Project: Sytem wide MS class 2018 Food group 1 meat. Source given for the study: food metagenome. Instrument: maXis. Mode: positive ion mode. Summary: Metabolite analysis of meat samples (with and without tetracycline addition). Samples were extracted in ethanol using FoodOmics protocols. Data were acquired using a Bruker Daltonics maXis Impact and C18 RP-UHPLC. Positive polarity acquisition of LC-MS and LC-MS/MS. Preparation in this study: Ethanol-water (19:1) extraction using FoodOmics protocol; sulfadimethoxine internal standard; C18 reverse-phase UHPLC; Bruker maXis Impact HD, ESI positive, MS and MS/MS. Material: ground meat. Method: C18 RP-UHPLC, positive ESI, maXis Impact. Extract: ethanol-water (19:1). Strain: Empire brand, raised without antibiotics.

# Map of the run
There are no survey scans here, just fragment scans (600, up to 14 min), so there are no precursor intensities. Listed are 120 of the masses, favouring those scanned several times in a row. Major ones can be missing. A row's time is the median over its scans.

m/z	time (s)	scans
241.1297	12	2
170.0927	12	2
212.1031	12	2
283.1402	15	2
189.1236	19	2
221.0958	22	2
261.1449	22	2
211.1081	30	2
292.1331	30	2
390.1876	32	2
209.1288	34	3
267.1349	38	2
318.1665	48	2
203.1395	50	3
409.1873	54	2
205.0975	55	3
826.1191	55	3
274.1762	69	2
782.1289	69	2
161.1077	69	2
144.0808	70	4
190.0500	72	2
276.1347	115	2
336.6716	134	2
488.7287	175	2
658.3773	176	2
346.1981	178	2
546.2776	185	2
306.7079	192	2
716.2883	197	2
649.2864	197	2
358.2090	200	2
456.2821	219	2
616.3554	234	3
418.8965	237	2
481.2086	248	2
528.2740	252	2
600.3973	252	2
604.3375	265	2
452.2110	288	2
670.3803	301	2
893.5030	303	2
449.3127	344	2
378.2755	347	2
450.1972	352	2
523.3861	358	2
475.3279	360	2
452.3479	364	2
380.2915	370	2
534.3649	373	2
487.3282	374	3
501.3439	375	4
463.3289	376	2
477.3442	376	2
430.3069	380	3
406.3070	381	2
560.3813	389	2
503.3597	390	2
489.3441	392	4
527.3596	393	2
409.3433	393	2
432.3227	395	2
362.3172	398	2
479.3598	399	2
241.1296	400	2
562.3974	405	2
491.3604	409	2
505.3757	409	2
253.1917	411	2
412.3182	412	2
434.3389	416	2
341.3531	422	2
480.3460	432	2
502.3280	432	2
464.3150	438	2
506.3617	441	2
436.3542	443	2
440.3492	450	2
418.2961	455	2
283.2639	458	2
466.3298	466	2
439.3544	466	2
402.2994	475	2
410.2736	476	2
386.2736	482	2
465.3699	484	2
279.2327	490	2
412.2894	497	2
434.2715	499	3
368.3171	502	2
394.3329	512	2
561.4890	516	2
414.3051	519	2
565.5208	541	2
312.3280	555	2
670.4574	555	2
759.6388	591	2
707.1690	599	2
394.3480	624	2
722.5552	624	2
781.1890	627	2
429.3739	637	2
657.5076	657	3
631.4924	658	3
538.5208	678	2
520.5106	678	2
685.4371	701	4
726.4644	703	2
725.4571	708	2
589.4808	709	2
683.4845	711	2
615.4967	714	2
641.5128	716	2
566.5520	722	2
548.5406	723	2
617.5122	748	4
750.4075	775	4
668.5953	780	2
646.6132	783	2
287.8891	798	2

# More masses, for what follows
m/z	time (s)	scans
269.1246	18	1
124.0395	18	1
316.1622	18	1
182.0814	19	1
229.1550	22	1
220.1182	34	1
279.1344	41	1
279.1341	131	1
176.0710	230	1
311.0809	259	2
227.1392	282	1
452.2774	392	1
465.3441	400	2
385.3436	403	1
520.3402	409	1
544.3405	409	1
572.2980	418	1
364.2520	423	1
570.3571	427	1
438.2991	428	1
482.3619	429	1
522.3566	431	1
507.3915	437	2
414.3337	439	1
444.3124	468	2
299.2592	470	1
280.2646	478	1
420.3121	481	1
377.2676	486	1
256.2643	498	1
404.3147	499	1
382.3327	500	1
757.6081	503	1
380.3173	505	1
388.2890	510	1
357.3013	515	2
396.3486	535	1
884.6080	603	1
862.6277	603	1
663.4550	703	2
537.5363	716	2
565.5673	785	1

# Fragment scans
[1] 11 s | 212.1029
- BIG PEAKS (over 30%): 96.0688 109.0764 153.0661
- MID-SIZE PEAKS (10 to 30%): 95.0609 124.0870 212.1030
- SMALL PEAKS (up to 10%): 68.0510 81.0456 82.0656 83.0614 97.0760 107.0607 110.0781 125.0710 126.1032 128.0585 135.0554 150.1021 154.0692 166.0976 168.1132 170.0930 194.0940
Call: [M+H]+ of C9H13N3O3, probably N-Acetyl-3-methylhistidine, CC(=O)NC(Cc1cncn1C)C(=O)O. Estimated probability 0.78.
Ranked candidates for C9H13N3O3 [M+H]+:
  N-Acetyl-3-methylhistidine, CC(=O)NC(Cc1cncn1C)C(=O)O: 78%
  N-Acetyl-1-methyl-histidine, CC(=O)NC(Cc1cn(C)cn1)C(=O)O: 3%
  other: 19%
Fragment ions:
  95.0609 C5H7N2+
  97.0760 C5H9N2+
  107.0607 C6H7N2+
  109.0764 C6H9N2+
  124.0870 C6H10N3+ (loss of C3H4O3)
  126.1032 C6H12N3+ (loss of C3H2O3)
  135.0554 C7H7N2O+ (loss of C2H7NO2)
  153.0661 C7H9N2O2+ (loss of C2H5NO)
  166.0976 C8H12N3O+ (loss of CH2O2)
  168.1132 C8H14N3O+ (loss of CO2)
  170.0930 C7H12N3O2+ (loss of C2H2O)
  212.1030 C9H14N3O3+ precursor

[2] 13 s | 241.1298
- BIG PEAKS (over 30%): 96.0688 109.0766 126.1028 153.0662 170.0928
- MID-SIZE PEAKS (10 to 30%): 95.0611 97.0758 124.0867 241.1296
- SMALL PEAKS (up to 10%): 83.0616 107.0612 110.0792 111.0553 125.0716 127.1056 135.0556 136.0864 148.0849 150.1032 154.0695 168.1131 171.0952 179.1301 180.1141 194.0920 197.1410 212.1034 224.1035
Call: C10H16N4O3, seen as [M+H]+. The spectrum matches Anserine, Cn1cncc1CC(NC(=O)CCN)C(=O)O (MSI level 2).
Fragment ions:
  95.0611 C5H7N2+
  97.0758 C5H9N2+
  107.0612 C6H7N2+
  109.0766 C6H9N2+
  111.0553 C5H7N2O+
  124.0867 C6H10N3+
  125.0716 C6H9N2O+
  126.1028 C6H12N3+
  135.0556 C7H7N2O+
  150.1032 C8H12N3+ (loss of C2H5NO3)
  153.0662 C7H9N2O2+ (loss of C3H8N2O)
  168.1131 C8H14N3O+ (loss of C2H3NO2)
  170.0928 C7H12N3O2+ (loss of C3H5NO)
  179.1301 C9H15N4+ (loss of CH2O3)
  180.1141 C9H14N3O+ (loss of CH3NO2)
  194.0920 C9H12N3O2+ (loss of CH5NO)
  197.1410 C9H17N4O+ (loss of CO2)
  212.1034 C9H14N3O3+ (loss of CH3N)
  224.1035 C10H14N3O3+ (loss of NH3)
  241.1296 C10H17N4O3+ precursor

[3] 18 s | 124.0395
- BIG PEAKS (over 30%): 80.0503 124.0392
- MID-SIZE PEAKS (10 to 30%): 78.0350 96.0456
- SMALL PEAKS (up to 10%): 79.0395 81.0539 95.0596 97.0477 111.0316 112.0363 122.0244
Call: [M+H]+ of C6H5NO2, probably nicotinic acid, O=C(O)c1cccnc1. This scan alone may not settle the call. Estimated probability 0.73.
Ranked candidates for C6H5NO2 [M+H]+:
  nicotinic acid, O=C(O)c1cccnc1: 73%
  3,4-didehydro-1,2-dihydropyridine-6-carboxylic acid, O=C(O)C1=CC#CCN1: 4%
  1,4-dihydrofuro[3,4-b]pyrrol-6-one, O=C1OCc2cc[nH]c21: 4%
  other: 19%
Fragment ions:
  78.0350 C5H4N+ (loss of CH2O2)
  80.0503 C5H6N+ (loss of CO2)
  96.0456 C5H6NO+ (loss of CO)
  111.0316 C5H5NO2+•
  124.0392 C6H6NO2+ precursor

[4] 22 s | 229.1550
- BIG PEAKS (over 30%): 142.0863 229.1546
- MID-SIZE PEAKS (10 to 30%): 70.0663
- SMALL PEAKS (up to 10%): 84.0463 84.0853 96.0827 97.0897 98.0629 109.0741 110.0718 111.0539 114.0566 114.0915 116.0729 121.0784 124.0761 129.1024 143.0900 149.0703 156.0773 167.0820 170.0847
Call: [M]+ of C11H21N2O3, probably Tmap, CC(C(=O)N1CCCC1C(=O)[O-])[N+](C)(C)C. This scan alone may not settle the call. Estimated probability 0.73.
Ranked candidates for C11H20N2O3 [M]+:
  Tmap, CC(C(=O)N1CCCC1C(=O)[O-])[N+](C)(C)C: 73%
  other: 27%
Fragment ions:
  124.0761 C7H10NO+
  142.0863 C7H12NO2+ (loss of C4H9NO)
  149.0703 C8H9N2O+
  229.1546 C11H21N2O3+ precursor

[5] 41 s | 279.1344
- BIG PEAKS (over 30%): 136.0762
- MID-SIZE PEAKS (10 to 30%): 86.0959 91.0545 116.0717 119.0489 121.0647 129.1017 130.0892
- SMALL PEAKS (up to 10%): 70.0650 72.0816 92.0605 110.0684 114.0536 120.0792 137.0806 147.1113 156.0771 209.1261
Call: C14H18N2O4, [M+H]+: tyrosyl-proline or an isomer (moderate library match). NC(Cc1ccc(O)cc1)C(=O)N1CCCC1C(=O)O.
Fragment ions:
  70.0650 C4H8N+
  72.0816 C4H10N+
  86.0959 C5H12N+
  91.0545 C7H7+
  116.0717 C5H10NO2+
  119.0489 C8H7O+
  121.0647 C8H9O+
  136.0762 C8H10NO+

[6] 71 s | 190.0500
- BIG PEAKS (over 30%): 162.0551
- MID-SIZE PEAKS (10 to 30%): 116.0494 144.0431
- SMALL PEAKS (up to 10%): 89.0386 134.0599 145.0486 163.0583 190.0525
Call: [M+H]+ of Kynurenic acid (C10H7NO3); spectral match. O=C(O)c1cc(=O)c2ccccc2[nH]1 Regioisomers cannot be ruled out by MS2.
Fragment ions:
  89.0386 C7H5+
  116.0494 C8H6N+ (loss of C2H2O3)
  134.0599 C8H8NO+ (loss of C2O2)
  162.0551 C9H8NO2+ (loss of CO)
  190.0525 C10H8NO3+ precursor

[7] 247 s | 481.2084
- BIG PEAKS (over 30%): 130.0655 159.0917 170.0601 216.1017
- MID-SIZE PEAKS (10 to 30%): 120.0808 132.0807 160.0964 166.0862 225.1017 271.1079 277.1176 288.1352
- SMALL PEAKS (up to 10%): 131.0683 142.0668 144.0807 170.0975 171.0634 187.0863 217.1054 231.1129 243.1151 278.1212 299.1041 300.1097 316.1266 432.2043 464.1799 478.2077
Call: Likely NC(Cc1c[nH]c2ccccc12)C(=O)NC(CCC(=O)O)C(=O)NC(Cc1ccccc1)C(=O)O or a close isomer (C25H28N4O6, [M+H]+). Estimated probability 0.76.
Fragment ions:
  120.0808 C8H10N+
  130.0655 C9H8N+
  132.0807 C9H10N+
  159.0917 C10H11N2+
  166.0862 C9H12NO2+
  170.0601 C11H8NO+
  170.0975 C12H12N+
  187.0863 C11H11N2O+
  216.1017 C13H14NO2+
  225.1017 C14H13N2O+
  231.1129 C13H15N2O2+
  271.1079 C15H15N2O3+
  277.1176 C14H17N2O4+
  288.1352 C15H18N3O3+
  299.1041 C16H15N2O4+

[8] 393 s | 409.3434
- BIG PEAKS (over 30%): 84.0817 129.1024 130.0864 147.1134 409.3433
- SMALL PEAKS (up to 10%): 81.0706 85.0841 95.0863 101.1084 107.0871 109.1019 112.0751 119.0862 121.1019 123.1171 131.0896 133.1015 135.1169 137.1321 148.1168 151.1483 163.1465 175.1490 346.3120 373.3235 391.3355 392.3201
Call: Lipid FA 18:2 amide of lysine (C24H44N2O3, [M+H]+), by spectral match.
Fragment ions:
  81.0706 C6H9+
  84.0817 C5H10N+
  95.0863 C7H11+
  101.1084 C5H13N2+
  109.1019 C8H13+
  112.0751 C6H10NO+
  119.0862 C9H11+
  121.1019 C9H13+
  123.1171 C9H15+
  129.1024 C6H13N2O+
  130.0864 C6H12NO2+
  133.1015 C10H13+
  135.1169 C10H15+
  147.1134 C6H15N2O2+
  346.3120 C23H40NO+ (loss of CH5NO2)
  409.3433 C24H45N2O3+ precursor

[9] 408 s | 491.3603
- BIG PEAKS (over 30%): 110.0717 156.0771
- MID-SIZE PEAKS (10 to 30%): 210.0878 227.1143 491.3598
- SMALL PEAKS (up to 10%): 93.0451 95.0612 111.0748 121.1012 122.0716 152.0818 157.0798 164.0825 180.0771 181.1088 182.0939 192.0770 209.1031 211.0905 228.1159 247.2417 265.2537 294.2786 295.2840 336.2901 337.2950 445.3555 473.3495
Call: Tentatively the lipid FA 18:1 amide of carnosine (C27H46N4O4, [M+H]+). Estimated probability 0.67.
Fragment ions:
  110.0717 C5H8N3+
  156.0771 C6H10N3O2+
  164.0825 C8H10N3O+
  181.1088 C8H13N4O+
  210.0878 C9H12N3O3+
  227.1143 C9H15N4O3+
  265.2537 C18H33O+
  336.2901 C21H38NO2+
  491.3598 C27H47N4O4+ precursor

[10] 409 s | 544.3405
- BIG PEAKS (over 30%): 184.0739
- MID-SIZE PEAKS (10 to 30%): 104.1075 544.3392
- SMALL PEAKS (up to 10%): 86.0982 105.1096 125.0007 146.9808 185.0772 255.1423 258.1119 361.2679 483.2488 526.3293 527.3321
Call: [M+H]+ of LPC 20:4, C28H50NO7P (rule-based lipid annotation). Double-bond position and branching are not determined.
Fragment ions:
  104.1075 C5H14NO+
  125.0007 C2H6O4P+
  184.0739 C5H15NO4P+
  544.3392 C28H51NO7P+ precursor

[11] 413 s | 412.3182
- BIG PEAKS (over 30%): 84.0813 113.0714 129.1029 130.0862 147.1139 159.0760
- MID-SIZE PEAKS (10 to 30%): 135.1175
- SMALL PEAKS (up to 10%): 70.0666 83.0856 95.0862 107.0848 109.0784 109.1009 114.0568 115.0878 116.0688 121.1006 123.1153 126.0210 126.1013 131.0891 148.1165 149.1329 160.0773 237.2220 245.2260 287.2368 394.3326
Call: Level 3: C22H41N3O4 | [M+H]+ | FA 16:1 amide of citrulline or isomer. The chain is known only by its carbons and double bonds.
Fragment ions:
  84.0813 C5H10N+
  113.0714 C5H9N2O+
  129.1029 C6H13N2O+
  130.0862 C6H12NO2+
  135.1175 C10H15+
  147.1139 C6H15N2O2+
  159.0760 C6H11N2O3+

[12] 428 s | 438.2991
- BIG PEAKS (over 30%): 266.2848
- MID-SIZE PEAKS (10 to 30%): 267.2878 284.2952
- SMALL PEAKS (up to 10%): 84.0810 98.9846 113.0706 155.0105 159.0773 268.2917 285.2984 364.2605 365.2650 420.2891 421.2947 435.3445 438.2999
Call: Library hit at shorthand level: LPE O-16:1 | C21H44NO6P | [M+H]+. Double-bond position and branching are not determined.
Fragment ions:
  84.0810 C5H10N+
  98.9846 H4O4P+
  155.0105 C3H8O5P+
  266.2848 C18H36N+
  284.2952 C18H38NO+
  364.2605 C18H39NO4P+ (loss of C3H6O2)
  420.2891 C21H43NO5P+ (loss of H2O)
  438.2999 C21H45NO6P+ precursor

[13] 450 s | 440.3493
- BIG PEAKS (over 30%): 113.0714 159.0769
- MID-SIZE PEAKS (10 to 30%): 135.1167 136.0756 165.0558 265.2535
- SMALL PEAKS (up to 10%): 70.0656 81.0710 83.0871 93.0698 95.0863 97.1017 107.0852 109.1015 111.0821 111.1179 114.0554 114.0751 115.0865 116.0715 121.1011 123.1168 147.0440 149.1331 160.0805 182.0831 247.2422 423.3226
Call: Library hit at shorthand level: FA 18:1 amide of citrulline | C24H45N3O4 | [M+H]+.
Fragment ions:
  81.0710 C6H9+
  93.0698 C7H9+
  95.0863 C7H11+
  97.1017 C7H13+
  107.0852 C8H11+
  109.1015 C8H13+
  111.1179 C8H15+
  113.0714 C5H9N2O+
  114.0554 C5H8NO2+
  115.0865 C5H11N2O+
  116.0715 C5H10NO2+
  121.1011 C9H13+
  123.1168 C9H15+
  135.1167 C10H15+
  149.1331 C11H17+
  159.0769 C6H11N2O3+
  247.2422 C18H31+
  265.2535 C18H33O+
  423.3226 C24H43N2O4+ (loss of NH3)

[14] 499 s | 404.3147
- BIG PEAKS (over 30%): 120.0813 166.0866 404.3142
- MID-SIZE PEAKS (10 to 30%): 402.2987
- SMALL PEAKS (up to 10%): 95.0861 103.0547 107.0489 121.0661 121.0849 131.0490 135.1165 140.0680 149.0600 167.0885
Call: [M+H]+ of Phe-C16:0 (C25H41NO3); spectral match. CCCCCCCCCCCCCCCC(=O)NC(Cc1ccccc1)C(=O)O The spectrum does not place double bonds or branches.
Fragment ions:
  95.0861 C7H11+
  103.0547 C8H7+
  107.0489 C7H7O+
  120.0813 C8H10N+
  131.0490 C9H7O+
  135.1165 C10H15+
  149.0600 C9H9O2+
  166.0866 C9H12NO2+
  404.3142 C25H42NO3+ precursor

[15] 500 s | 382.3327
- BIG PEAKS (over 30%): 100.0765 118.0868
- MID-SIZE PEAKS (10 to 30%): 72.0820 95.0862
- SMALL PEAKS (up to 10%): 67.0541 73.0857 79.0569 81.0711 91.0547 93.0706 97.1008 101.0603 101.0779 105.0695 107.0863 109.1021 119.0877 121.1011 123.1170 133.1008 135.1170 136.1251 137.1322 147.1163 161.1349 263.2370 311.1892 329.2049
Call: Tentatively the lipid FA 18:1 amide of valine (C23H43NO3, [M+H]+). Estimated probability 0.67.
Fragment ions:
  81.0711 C6H9+
  95.0862 C7H11+
  100.0765 C5H10NO+
  101.0603 C5H9O2+
  109.1021 C8H13+
  118.0868 C5H12NO2+
  121.1011 C9H13+

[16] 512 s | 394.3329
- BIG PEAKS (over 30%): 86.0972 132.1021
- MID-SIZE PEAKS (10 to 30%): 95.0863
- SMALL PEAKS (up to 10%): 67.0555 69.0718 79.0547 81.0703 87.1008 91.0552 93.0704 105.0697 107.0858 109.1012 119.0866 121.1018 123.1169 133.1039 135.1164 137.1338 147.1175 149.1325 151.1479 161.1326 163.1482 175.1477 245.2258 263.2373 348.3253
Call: Tentatively the lipid FA 18:2 amide of leucine (C24H43NO3, [M+H]+). Estimated probability 0.64.
Fragment ions:
  81.0703 C6H9+
  86.0972 C5H12N+
  93.0704 C7H9+
  95.0863 C7H11+
  109.1012 C8H13+
  123.1169 C9H15+
  132.1021 C6H14NO2+
  263.2373 C18H31O+

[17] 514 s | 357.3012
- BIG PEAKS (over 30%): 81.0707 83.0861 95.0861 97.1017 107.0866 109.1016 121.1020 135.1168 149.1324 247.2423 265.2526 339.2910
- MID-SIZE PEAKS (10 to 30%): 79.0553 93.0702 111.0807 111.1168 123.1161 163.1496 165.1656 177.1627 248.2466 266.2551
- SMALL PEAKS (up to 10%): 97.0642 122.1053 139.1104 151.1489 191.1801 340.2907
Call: MG 18:1, C21H40O4, [M+H]+ (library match). Double-bond position and branching are not determined.
Fragment ions:
  81.0707 C6H9+
  83.0861 C6H11+
  93.0702 C7H9+
  95.0861 C7H11+
  97.0642 C6H9O+
  97.1017 C7H13+
  107.0866 C8H11+
  109.1016 C8H13+
  111.0807 C7H11O+
  111.1168 C8H15+
  121.1020 C9H13+
  135.1168 C10H15+
  149.1324 C11H17+
  151.1489 C11H19+
  191.1801 C14H23+
  247.2423 C18H31+
  265.2526 C18H33O+ (loss of C3H8O3)
  339.2910 C21H39O3+ (loss of H2O)

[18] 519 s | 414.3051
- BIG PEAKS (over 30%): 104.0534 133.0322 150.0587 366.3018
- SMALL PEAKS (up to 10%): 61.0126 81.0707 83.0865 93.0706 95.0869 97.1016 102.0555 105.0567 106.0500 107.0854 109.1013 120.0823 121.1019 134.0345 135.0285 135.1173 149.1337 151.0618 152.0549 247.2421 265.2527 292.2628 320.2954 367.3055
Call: C23H43NO3S, seen as [M+H]+: FA 18:1 amide of methionine.
Fragment ions:
  81.0707 C6H9+
  83.0865 C6H11+
  93.0706 C7H9+
  97.1016 C7H13+
  102.0555 C4H8NO2+
  104.0534 C4H10NS+
  106.0500 C3H8NO3+
  107.0854 C8H11+
  109.1013 C8H13+
  121.1019 C9H13+
  133.0322 C5H9O2S+
  135.1173 C10H15+
  149.1337 C11H17+
  150.0587 C5H12NO2S+
  247.2421 C18H31+
  265.2527 C18H33O+
  292.2628 C19H34NO+
  320.2954 C21H38NO+ (loss of C2H6O2S)
  366.3018 C22H40NO3+ (loss of CH4S)

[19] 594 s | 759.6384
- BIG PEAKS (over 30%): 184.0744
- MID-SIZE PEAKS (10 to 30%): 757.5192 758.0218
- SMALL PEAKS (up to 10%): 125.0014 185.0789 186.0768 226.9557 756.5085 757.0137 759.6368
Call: Lipid: SM 38:1;O2 (C43H87N2O6P, [M+H]+). Sum composition; the individual chains are not resolved.
Fragment ions:
  184.0744 C5H15NO4P+
  759.6368 C43H88N2O6P+ precursor

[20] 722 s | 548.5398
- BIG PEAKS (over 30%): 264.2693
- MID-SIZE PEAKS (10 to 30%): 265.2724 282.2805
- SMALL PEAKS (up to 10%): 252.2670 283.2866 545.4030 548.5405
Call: The fragments point to ceramide: Cer 18:1;O2/18:0, C36H71NO3, [M+H-H2O]+.
Fragment ions:
  264.2693 C18H34N+
  282.2805 C18H36NO+
  548.5405 C36H70NO2+ precursor

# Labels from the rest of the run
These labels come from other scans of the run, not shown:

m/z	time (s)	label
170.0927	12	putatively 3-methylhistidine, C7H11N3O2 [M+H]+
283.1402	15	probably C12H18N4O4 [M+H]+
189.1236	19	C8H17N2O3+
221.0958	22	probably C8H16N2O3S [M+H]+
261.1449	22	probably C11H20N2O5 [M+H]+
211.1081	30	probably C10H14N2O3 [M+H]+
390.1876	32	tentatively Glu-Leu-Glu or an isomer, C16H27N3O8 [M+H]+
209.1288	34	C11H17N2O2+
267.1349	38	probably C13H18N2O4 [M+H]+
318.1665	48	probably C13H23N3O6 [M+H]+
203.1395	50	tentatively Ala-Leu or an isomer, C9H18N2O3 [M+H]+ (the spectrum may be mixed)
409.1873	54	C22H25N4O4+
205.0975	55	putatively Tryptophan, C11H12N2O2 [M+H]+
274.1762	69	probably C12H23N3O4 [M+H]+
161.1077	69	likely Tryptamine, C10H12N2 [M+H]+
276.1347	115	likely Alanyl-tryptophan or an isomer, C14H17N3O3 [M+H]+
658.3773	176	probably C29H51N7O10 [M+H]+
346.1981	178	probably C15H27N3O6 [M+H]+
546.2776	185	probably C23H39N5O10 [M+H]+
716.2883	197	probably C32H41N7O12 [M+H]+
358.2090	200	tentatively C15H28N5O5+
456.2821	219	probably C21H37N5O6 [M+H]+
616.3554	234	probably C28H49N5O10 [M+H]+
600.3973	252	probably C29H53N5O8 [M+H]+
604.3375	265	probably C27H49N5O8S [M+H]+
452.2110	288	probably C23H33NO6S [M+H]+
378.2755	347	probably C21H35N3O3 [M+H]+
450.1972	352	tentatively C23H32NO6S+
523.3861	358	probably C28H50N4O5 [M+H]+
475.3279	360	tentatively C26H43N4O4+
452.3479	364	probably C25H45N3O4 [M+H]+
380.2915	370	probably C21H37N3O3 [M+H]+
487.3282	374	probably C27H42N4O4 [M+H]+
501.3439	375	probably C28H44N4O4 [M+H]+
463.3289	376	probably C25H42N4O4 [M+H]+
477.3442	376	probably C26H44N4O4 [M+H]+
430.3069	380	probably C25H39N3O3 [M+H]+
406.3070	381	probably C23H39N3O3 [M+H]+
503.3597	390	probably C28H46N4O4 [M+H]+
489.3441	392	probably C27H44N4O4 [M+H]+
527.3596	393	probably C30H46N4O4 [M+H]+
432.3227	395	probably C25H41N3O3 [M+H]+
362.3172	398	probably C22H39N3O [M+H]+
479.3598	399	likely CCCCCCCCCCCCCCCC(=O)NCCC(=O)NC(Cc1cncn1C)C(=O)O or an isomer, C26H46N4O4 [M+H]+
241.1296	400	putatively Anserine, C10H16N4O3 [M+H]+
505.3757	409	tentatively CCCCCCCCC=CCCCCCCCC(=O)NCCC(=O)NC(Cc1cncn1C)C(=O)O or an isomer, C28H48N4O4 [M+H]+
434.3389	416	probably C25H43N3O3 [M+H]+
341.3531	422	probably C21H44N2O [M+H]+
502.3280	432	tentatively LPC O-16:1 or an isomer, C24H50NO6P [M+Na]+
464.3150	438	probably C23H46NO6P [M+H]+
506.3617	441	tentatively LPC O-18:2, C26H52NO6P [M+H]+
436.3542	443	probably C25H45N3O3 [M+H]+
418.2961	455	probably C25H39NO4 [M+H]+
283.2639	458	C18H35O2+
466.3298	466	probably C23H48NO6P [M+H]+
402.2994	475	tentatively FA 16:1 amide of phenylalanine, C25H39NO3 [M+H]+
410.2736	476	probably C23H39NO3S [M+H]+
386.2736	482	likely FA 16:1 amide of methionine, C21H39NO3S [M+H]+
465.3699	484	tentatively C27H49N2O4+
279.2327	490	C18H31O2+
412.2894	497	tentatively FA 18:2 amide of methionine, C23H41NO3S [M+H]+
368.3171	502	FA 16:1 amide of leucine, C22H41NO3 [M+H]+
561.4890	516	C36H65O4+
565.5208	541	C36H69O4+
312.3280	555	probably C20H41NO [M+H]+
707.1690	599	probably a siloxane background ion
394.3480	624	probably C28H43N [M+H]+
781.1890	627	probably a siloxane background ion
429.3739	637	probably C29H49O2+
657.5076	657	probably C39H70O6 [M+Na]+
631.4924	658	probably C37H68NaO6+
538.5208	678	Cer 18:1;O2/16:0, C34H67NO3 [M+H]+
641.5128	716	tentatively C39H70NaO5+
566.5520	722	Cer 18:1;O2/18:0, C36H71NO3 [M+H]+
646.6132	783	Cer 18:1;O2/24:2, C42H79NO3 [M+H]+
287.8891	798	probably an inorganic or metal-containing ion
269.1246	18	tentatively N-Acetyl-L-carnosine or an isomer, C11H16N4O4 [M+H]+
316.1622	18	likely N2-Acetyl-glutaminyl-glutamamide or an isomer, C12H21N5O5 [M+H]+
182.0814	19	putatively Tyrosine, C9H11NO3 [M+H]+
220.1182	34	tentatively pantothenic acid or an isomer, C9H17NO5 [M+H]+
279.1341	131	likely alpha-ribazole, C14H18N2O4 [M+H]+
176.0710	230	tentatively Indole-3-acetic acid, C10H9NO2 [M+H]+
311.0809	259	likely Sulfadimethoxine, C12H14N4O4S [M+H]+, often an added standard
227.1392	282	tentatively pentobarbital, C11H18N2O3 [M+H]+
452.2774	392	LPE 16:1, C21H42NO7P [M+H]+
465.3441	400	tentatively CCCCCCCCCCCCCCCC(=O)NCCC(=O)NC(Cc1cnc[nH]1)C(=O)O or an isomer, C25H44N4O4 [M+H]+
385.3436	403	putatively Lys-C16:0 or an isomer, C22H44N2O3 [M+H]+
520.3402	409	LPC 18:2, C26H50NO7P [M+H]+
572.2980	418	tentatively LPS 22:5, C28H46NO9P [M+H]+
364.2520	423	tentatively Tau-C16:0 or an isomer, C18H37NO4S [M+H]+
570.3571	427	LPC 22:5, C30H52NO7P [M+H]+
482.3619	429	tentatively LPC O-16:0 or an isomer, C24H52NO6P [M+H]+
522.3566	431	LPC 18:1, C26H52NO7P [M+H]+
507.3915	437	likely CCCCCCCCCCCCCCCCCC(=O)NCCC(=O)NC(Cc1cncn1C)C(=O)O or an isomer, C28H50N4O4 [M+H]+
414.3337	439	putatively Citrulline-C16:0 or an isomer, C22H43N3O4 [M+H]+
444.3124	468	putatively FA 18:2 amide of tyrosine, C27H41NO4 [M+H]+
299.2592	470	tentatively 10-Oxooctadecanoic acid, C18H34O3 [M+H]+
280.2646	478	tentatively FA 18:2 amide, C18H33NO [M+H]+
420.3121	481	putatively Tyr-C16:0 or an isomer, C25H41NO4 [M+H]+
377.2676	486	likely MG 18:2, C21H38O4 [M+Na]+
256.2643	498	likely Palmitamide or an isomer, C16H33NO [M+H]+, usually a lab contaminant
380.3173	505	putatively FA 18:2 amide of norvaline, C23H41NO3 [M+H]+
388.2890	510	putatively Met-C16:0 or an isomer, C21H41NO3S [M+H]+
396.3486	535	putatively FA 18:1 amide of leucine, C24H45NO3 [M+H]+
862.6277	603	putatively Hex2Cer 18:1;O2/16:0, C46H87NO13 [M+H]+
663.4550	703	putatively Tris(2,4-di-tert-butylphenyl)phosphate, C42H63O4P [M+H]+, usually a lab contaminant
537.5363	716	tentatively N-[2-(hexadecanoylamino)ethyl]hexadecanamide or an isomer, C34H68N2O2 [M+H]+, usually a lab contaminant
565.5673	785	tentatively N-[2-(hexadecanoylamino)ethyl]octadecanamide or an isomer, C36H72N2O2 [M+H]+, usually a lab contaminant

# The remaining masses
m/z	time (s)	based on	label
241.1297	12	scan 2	putatively Anserine, C10H16N4O3 [M+H]+
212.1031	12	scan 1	likely N-Acetyl-3-methylhistidine, C9H13N3O3 [M+H]+
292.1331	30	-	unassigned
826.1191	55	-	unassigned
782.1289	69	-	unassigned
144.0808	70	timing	probably [M+H-NH3]+ of the molecule that gives 161.1077 (likely Tryptamine)
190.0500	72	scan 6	putatively Kynurenic acid, C10H7NO3 [M+H]+
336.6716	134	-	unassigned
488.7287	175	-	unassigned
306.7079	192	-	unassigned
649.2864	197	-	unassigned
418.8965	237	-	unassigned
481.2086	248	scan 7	likely NC(Cc1c[nH]c2ccccc12)C(=O)NC(CCC(=O)O)C(=O)NC(Cc1ccccc1)C(=O)O or an isomer, C25H28N4O6 [M+H]+
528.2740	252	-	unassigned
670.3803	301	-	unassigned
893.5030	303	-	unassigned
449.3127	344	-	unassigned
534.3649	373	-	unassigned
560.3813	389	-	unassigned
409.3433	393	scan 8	putatively FA 18:2 amide of lysine, C24H44N2O3 [M+H]+
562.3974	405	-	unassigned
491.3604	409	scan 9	tentatively FA 18:1 amide of carnosine, C27H46N4O4 [M+H]+
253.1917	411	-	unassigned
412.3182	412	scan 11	tentatively FA 16:1 amide of citrulline or an isomer, C22H41N3O4 [M+H]+
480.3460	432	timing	probably [M+H]+ of the molecule that gives 502.3280 (tentatively LPC O-16:1 or an isomer)
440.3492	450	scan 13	putatively FA 18:1 amide of citrulline, C24H45N3O4 [M+H]+
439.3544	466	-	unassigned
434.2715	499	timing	probably [M+Na]+ of the molecule that gives 412.2894 (tentatively FA 18:2 amide of methionine)
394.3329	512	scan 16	tentatively FA 18:2 amide of leucine, C24H43NO3 [M+H]+
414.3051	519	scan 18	putatively FA 18:1 amide of methionine, C23H43NO3S [M+H]+
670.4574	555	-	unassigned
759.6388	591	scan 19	SM 38:1;O2, C43H87N2O6P [M+H]+
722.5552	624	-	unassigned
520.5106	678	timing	probably [M+H-H2O]+ of the molecule that gives 538.5208 (Cer 18:1;O2/16:0)
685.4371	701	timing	probably [M+Na]+ of the molecule that gives 663.4550 (putatively Tris(2,4-di-tert-butylphenyl)phosphate), usually a lab contaminant
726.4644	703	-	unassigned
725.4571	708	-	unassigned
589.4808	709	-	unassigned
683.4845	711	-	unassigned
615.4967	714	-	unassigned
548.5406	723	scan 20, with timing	probably [M+H-H2O]+ of the molecule that gives 566.5520 (Cer 18:1;O2/18:0)
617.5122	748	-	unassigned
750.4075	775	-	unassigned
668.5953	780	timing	probably [M+Na]+ of the molecule that gives 646.6132 (Cer 18:1;O2/24:2)
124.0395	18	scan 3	likely nicotinic acid, C6H5NO2 [M+H]+
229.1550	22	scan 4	likely Tmap, C11H21N2O3 [M]+
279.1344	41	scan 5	tentatively tyrosyl-proline or an isomer, C14H18N2O4 [M+H]+
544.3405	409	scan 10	LPC 20:4, C28H50NO7P [M+H]+
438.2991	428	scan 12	putatively LPE O-16:1, C21H44NO6P [M+H]+
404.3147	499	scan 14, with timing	putatively Phe-C16:0 or an isomer, C25H41NO3 [M+H]+, though it may just be [M+Na]+ of the molecule that gives 382.3327 (tentatively FA 18:1 amide of valine)
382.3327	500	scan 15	tentatively FA 18:1 amide of valine, C23H43NO3 [M+H]+
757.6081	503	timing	probably [2M+Na]+ of the molecule that gives 368.3171 (FA 16:1 amide of leucine)
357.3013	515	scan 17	putatively MG 18:1, C21H40O4 [M+H]+
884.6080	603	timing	probably [M+Na]+ of the molecule that gives 862.6277 (putatively Hex2Cer 18:1;O2/16:0)

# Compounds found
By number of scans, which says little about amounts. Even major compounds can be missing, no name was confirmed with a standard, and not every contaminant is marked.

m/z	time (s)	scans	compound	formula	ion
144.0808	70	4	likely Tryptamine	C10H12N2	probably [M+H-NH3]+
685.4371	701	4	putatively Tris(2,4-di-tert-butylphenyl)phosphate, usually a lab contaminant	C42H63O4P	probably [M+Na]+
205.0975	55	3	putatively Tryptophan	C11H12N2O2	[M+H]+
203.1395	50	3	tentatively Ala-Leu or an isomer (the spectrum may be mixed)	C9H18N2O3	[M+H]+
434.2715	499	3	tentatively FA 18:2 amide of methionine	C23H41NO3S	probably [M+Na]+
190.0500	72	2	putatively Kynurenic acid	C10H7NO3	[M+H]+
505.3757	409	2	tentatively CCCCCCCCC=CCCCCCCCC(=O)NCCC(=O)NC(Cc1cncn1C)C(=O)O or an isomer	C28H48N4O4	[M+H]+
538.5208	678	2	Cer 18:1;O2/16:0	C34H67NO3	[M+H]+
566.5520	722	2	Cer 18:1;O2/18:0	C36H71NO3	[M+H]+
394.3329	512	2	tentatively FA 18:2 amide of leucine	C24H43NO3	[M+H]+
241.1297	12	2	putatively Anserine	C10H16N4O3	[M+H]+
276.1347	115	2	likely Alanyl-tryptophan or an isomer	C14H17N3O3	[M+H]+
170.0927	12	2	putatively 3-methylhistidine	C7H11N3O2	[M+H]+
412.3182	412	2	tentatively FA 16:1 amide of citrulline or an isomer	C22H41N3O4	[M+H]+
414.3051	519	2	putatively FA 18:1 amide of methionine	C23H43NO3S	[M+H]+
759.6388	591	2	SM 38:1;O2	C43H87N2O6P	[M+H]+
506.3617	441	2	tentatively LPC O-18:2	C26H52NO6P	[M+H]+
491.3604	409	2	tentatively FA 18:1 amide of carnosine	C27H46N4O4	[M+H]+
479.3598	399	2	likely CCCCCCCCCCCCCCCC(=O)NCCC(=O)NC(Cc1cncn1C)C(=O)O or an isomer	C26H46N4O4	[M+H]+
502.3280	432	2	tentatively LPC O-16:1 or an isomer	C24H50NO6P	[M+Na]+
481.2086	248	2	likely NC(Cc1c[nH]c2ccccc12)C(=O)NC(CCC(=O)O)C(=O)NC(Cc1ccccc1)C(=O)O or an isomer	C25H28N4O6	[M+H]+
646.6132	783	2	Cer 18:1;O2/24:2	C42H79NO3	[M+H]+
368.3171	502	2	FA 16:1 amide of leucine	C22H41NO3	[M+H]+
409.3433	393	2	putatively FA 18:2 amide of lysine	C24H44N2O3	[M+H]+
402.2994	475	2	tentatively FA 16:1 amide of phenylalanine	C25H39NO3	[M+H]+
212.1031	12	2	likely N-Acetyl-3-methylhistidine	C9H13N3O3	[M+H]+
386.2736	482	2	likely FA 16:1 amide of methionine	C21H39NO3S	[M+H]+
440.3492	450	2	putatively FA 18:1 amide of citrulline	C24H45N3O4	[M+H]+
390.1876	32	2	tentatively Glu-Leu-Glu or an isomer	C16H27N3O8	[M+H]+
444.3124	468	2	putatively FA 18:2 amide of tyrosine	C27H41NO4	[M+H]+
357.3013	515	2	putatively MG 18:1	C21H40O4	[M+H]+
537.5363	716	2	tentatively N-[2-(hexadecanoylamino)ethyl]hexadecanamide or an isomer, usually a lab contaminant	C34H68N2O2	[M+H]+
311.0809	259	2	likely Sulfadimethoxine, often an added standard	C12H14N4O4S	[M+H]+
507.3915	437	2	likely CCCCCCCCCCCCCCCCCC(=O)NCCC(=O)NC(Cc1cncn1C)C(=O)O or an isomer	C28H50N4O4	[M+H]+
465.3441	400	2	tentatively CCCCCCCCCCCCCCCC(=O)NCCC(=O)NC(Cc1cnc[nH]1)C(=O)O or an isomer	C25H44N4O4	[M+H]+
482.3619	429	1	tentatively LPC O-16:0 or an isomer	C24H52NO6P	[M+H]+
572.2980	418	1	tentatively LPS 22:5	C28H46NO9P	[M+H]+
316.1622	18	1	likely N2-Acetyl-glutaminyl-glutamamide or an isomer	C12H21N5O5	[M+H]+
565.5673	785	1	tentatively N-[2-(hexadecanoylamino)ethyl]octadecanamide or an isomer, usually a lab contaminant	C36H72N2O2	[M+H]+
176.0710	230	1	tentatively Indole-3-acetic acid	C10H9NO2	[M+H]+
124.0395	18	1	likely nicotinic acid	C6H5NO2	[M+H]+
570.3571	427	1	LPC 22:5	C30H52NO7P	[M+H]+
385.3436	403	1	putatively Lys-C16:0 or an isomer	C22H44N2O3	[M+H]+
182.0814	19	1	putatively Tyrosine	C9H11NO3	[M+H]+
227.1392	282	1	tentatively pentobarbital	C11H18N2O3	[M+H]+
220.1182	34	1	tentatively pantothenic acid or an isomer	C9H17NO5	[M+H]+
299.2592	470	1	tentatively 10-Oxooctadecanoic acid	C18H34O3	[M+H]+
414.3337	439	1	putatively Citrulline-C16:0 or an isomer	C22H43N3O4	[M+H]+
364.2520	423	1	tentatively Tau-C16:0 or an isomer	C18H37NO4S	[M+H]+
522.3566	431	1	LPC 18:1	C26H52NO7P	[M+H]+
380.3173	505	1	putatively FA 18:2 amide of norvaline	C23H41NO3	[M+H]+
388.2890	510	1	putatively Met-C16:0 or an isomer	C21H41NO3S	[M+H]+
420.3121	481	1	putatively Tyr-C16:0 or an isomer	C25H41NO4	[M+H]+
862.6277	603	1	putatively Hex2Cer 18:1;O2/16:0	C46H87NO13	[M+H]+
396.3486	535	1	putatively FA 18:1 amide of leucine	C24H45NO3	[M+H]+
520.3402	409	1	LPC 18:2	C26H50NO7P	[M+H]+
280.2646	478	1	tentatively FA 18:2 amide	C18H33NO	[M+H]+
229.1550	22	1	likely Tmap	C11H21N2O3	[M]+
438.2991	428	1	putatively LPE O-16:1	C21H44NO6P	[M+H]+
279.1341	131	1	likely alpha-ribazole	C14H18N2O4	[M+H]+
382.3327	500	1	tentatively FA 18:1 amide of valine	C23H43NO3	[M+H]+
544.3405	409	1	LPC 20:4	C28H50NO7P	[M+H]+
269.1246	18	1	tentatively N-Acetyl-L-carnosine or an isomer	C11H16N4O4	[M+H]+
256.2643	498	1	likely Palmitamide or an isomer, usually a lab contaminant	C16H33NO	[M+H]+
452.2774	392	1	LPE 16:1	C21H42NO7P	[M+H]+
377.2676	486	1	likely MG 18:2	C21H38O4	[M+Na]+
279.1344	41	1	tentatively tyrosyl-proline or an isomer	C14H18N2O4	[M+H]+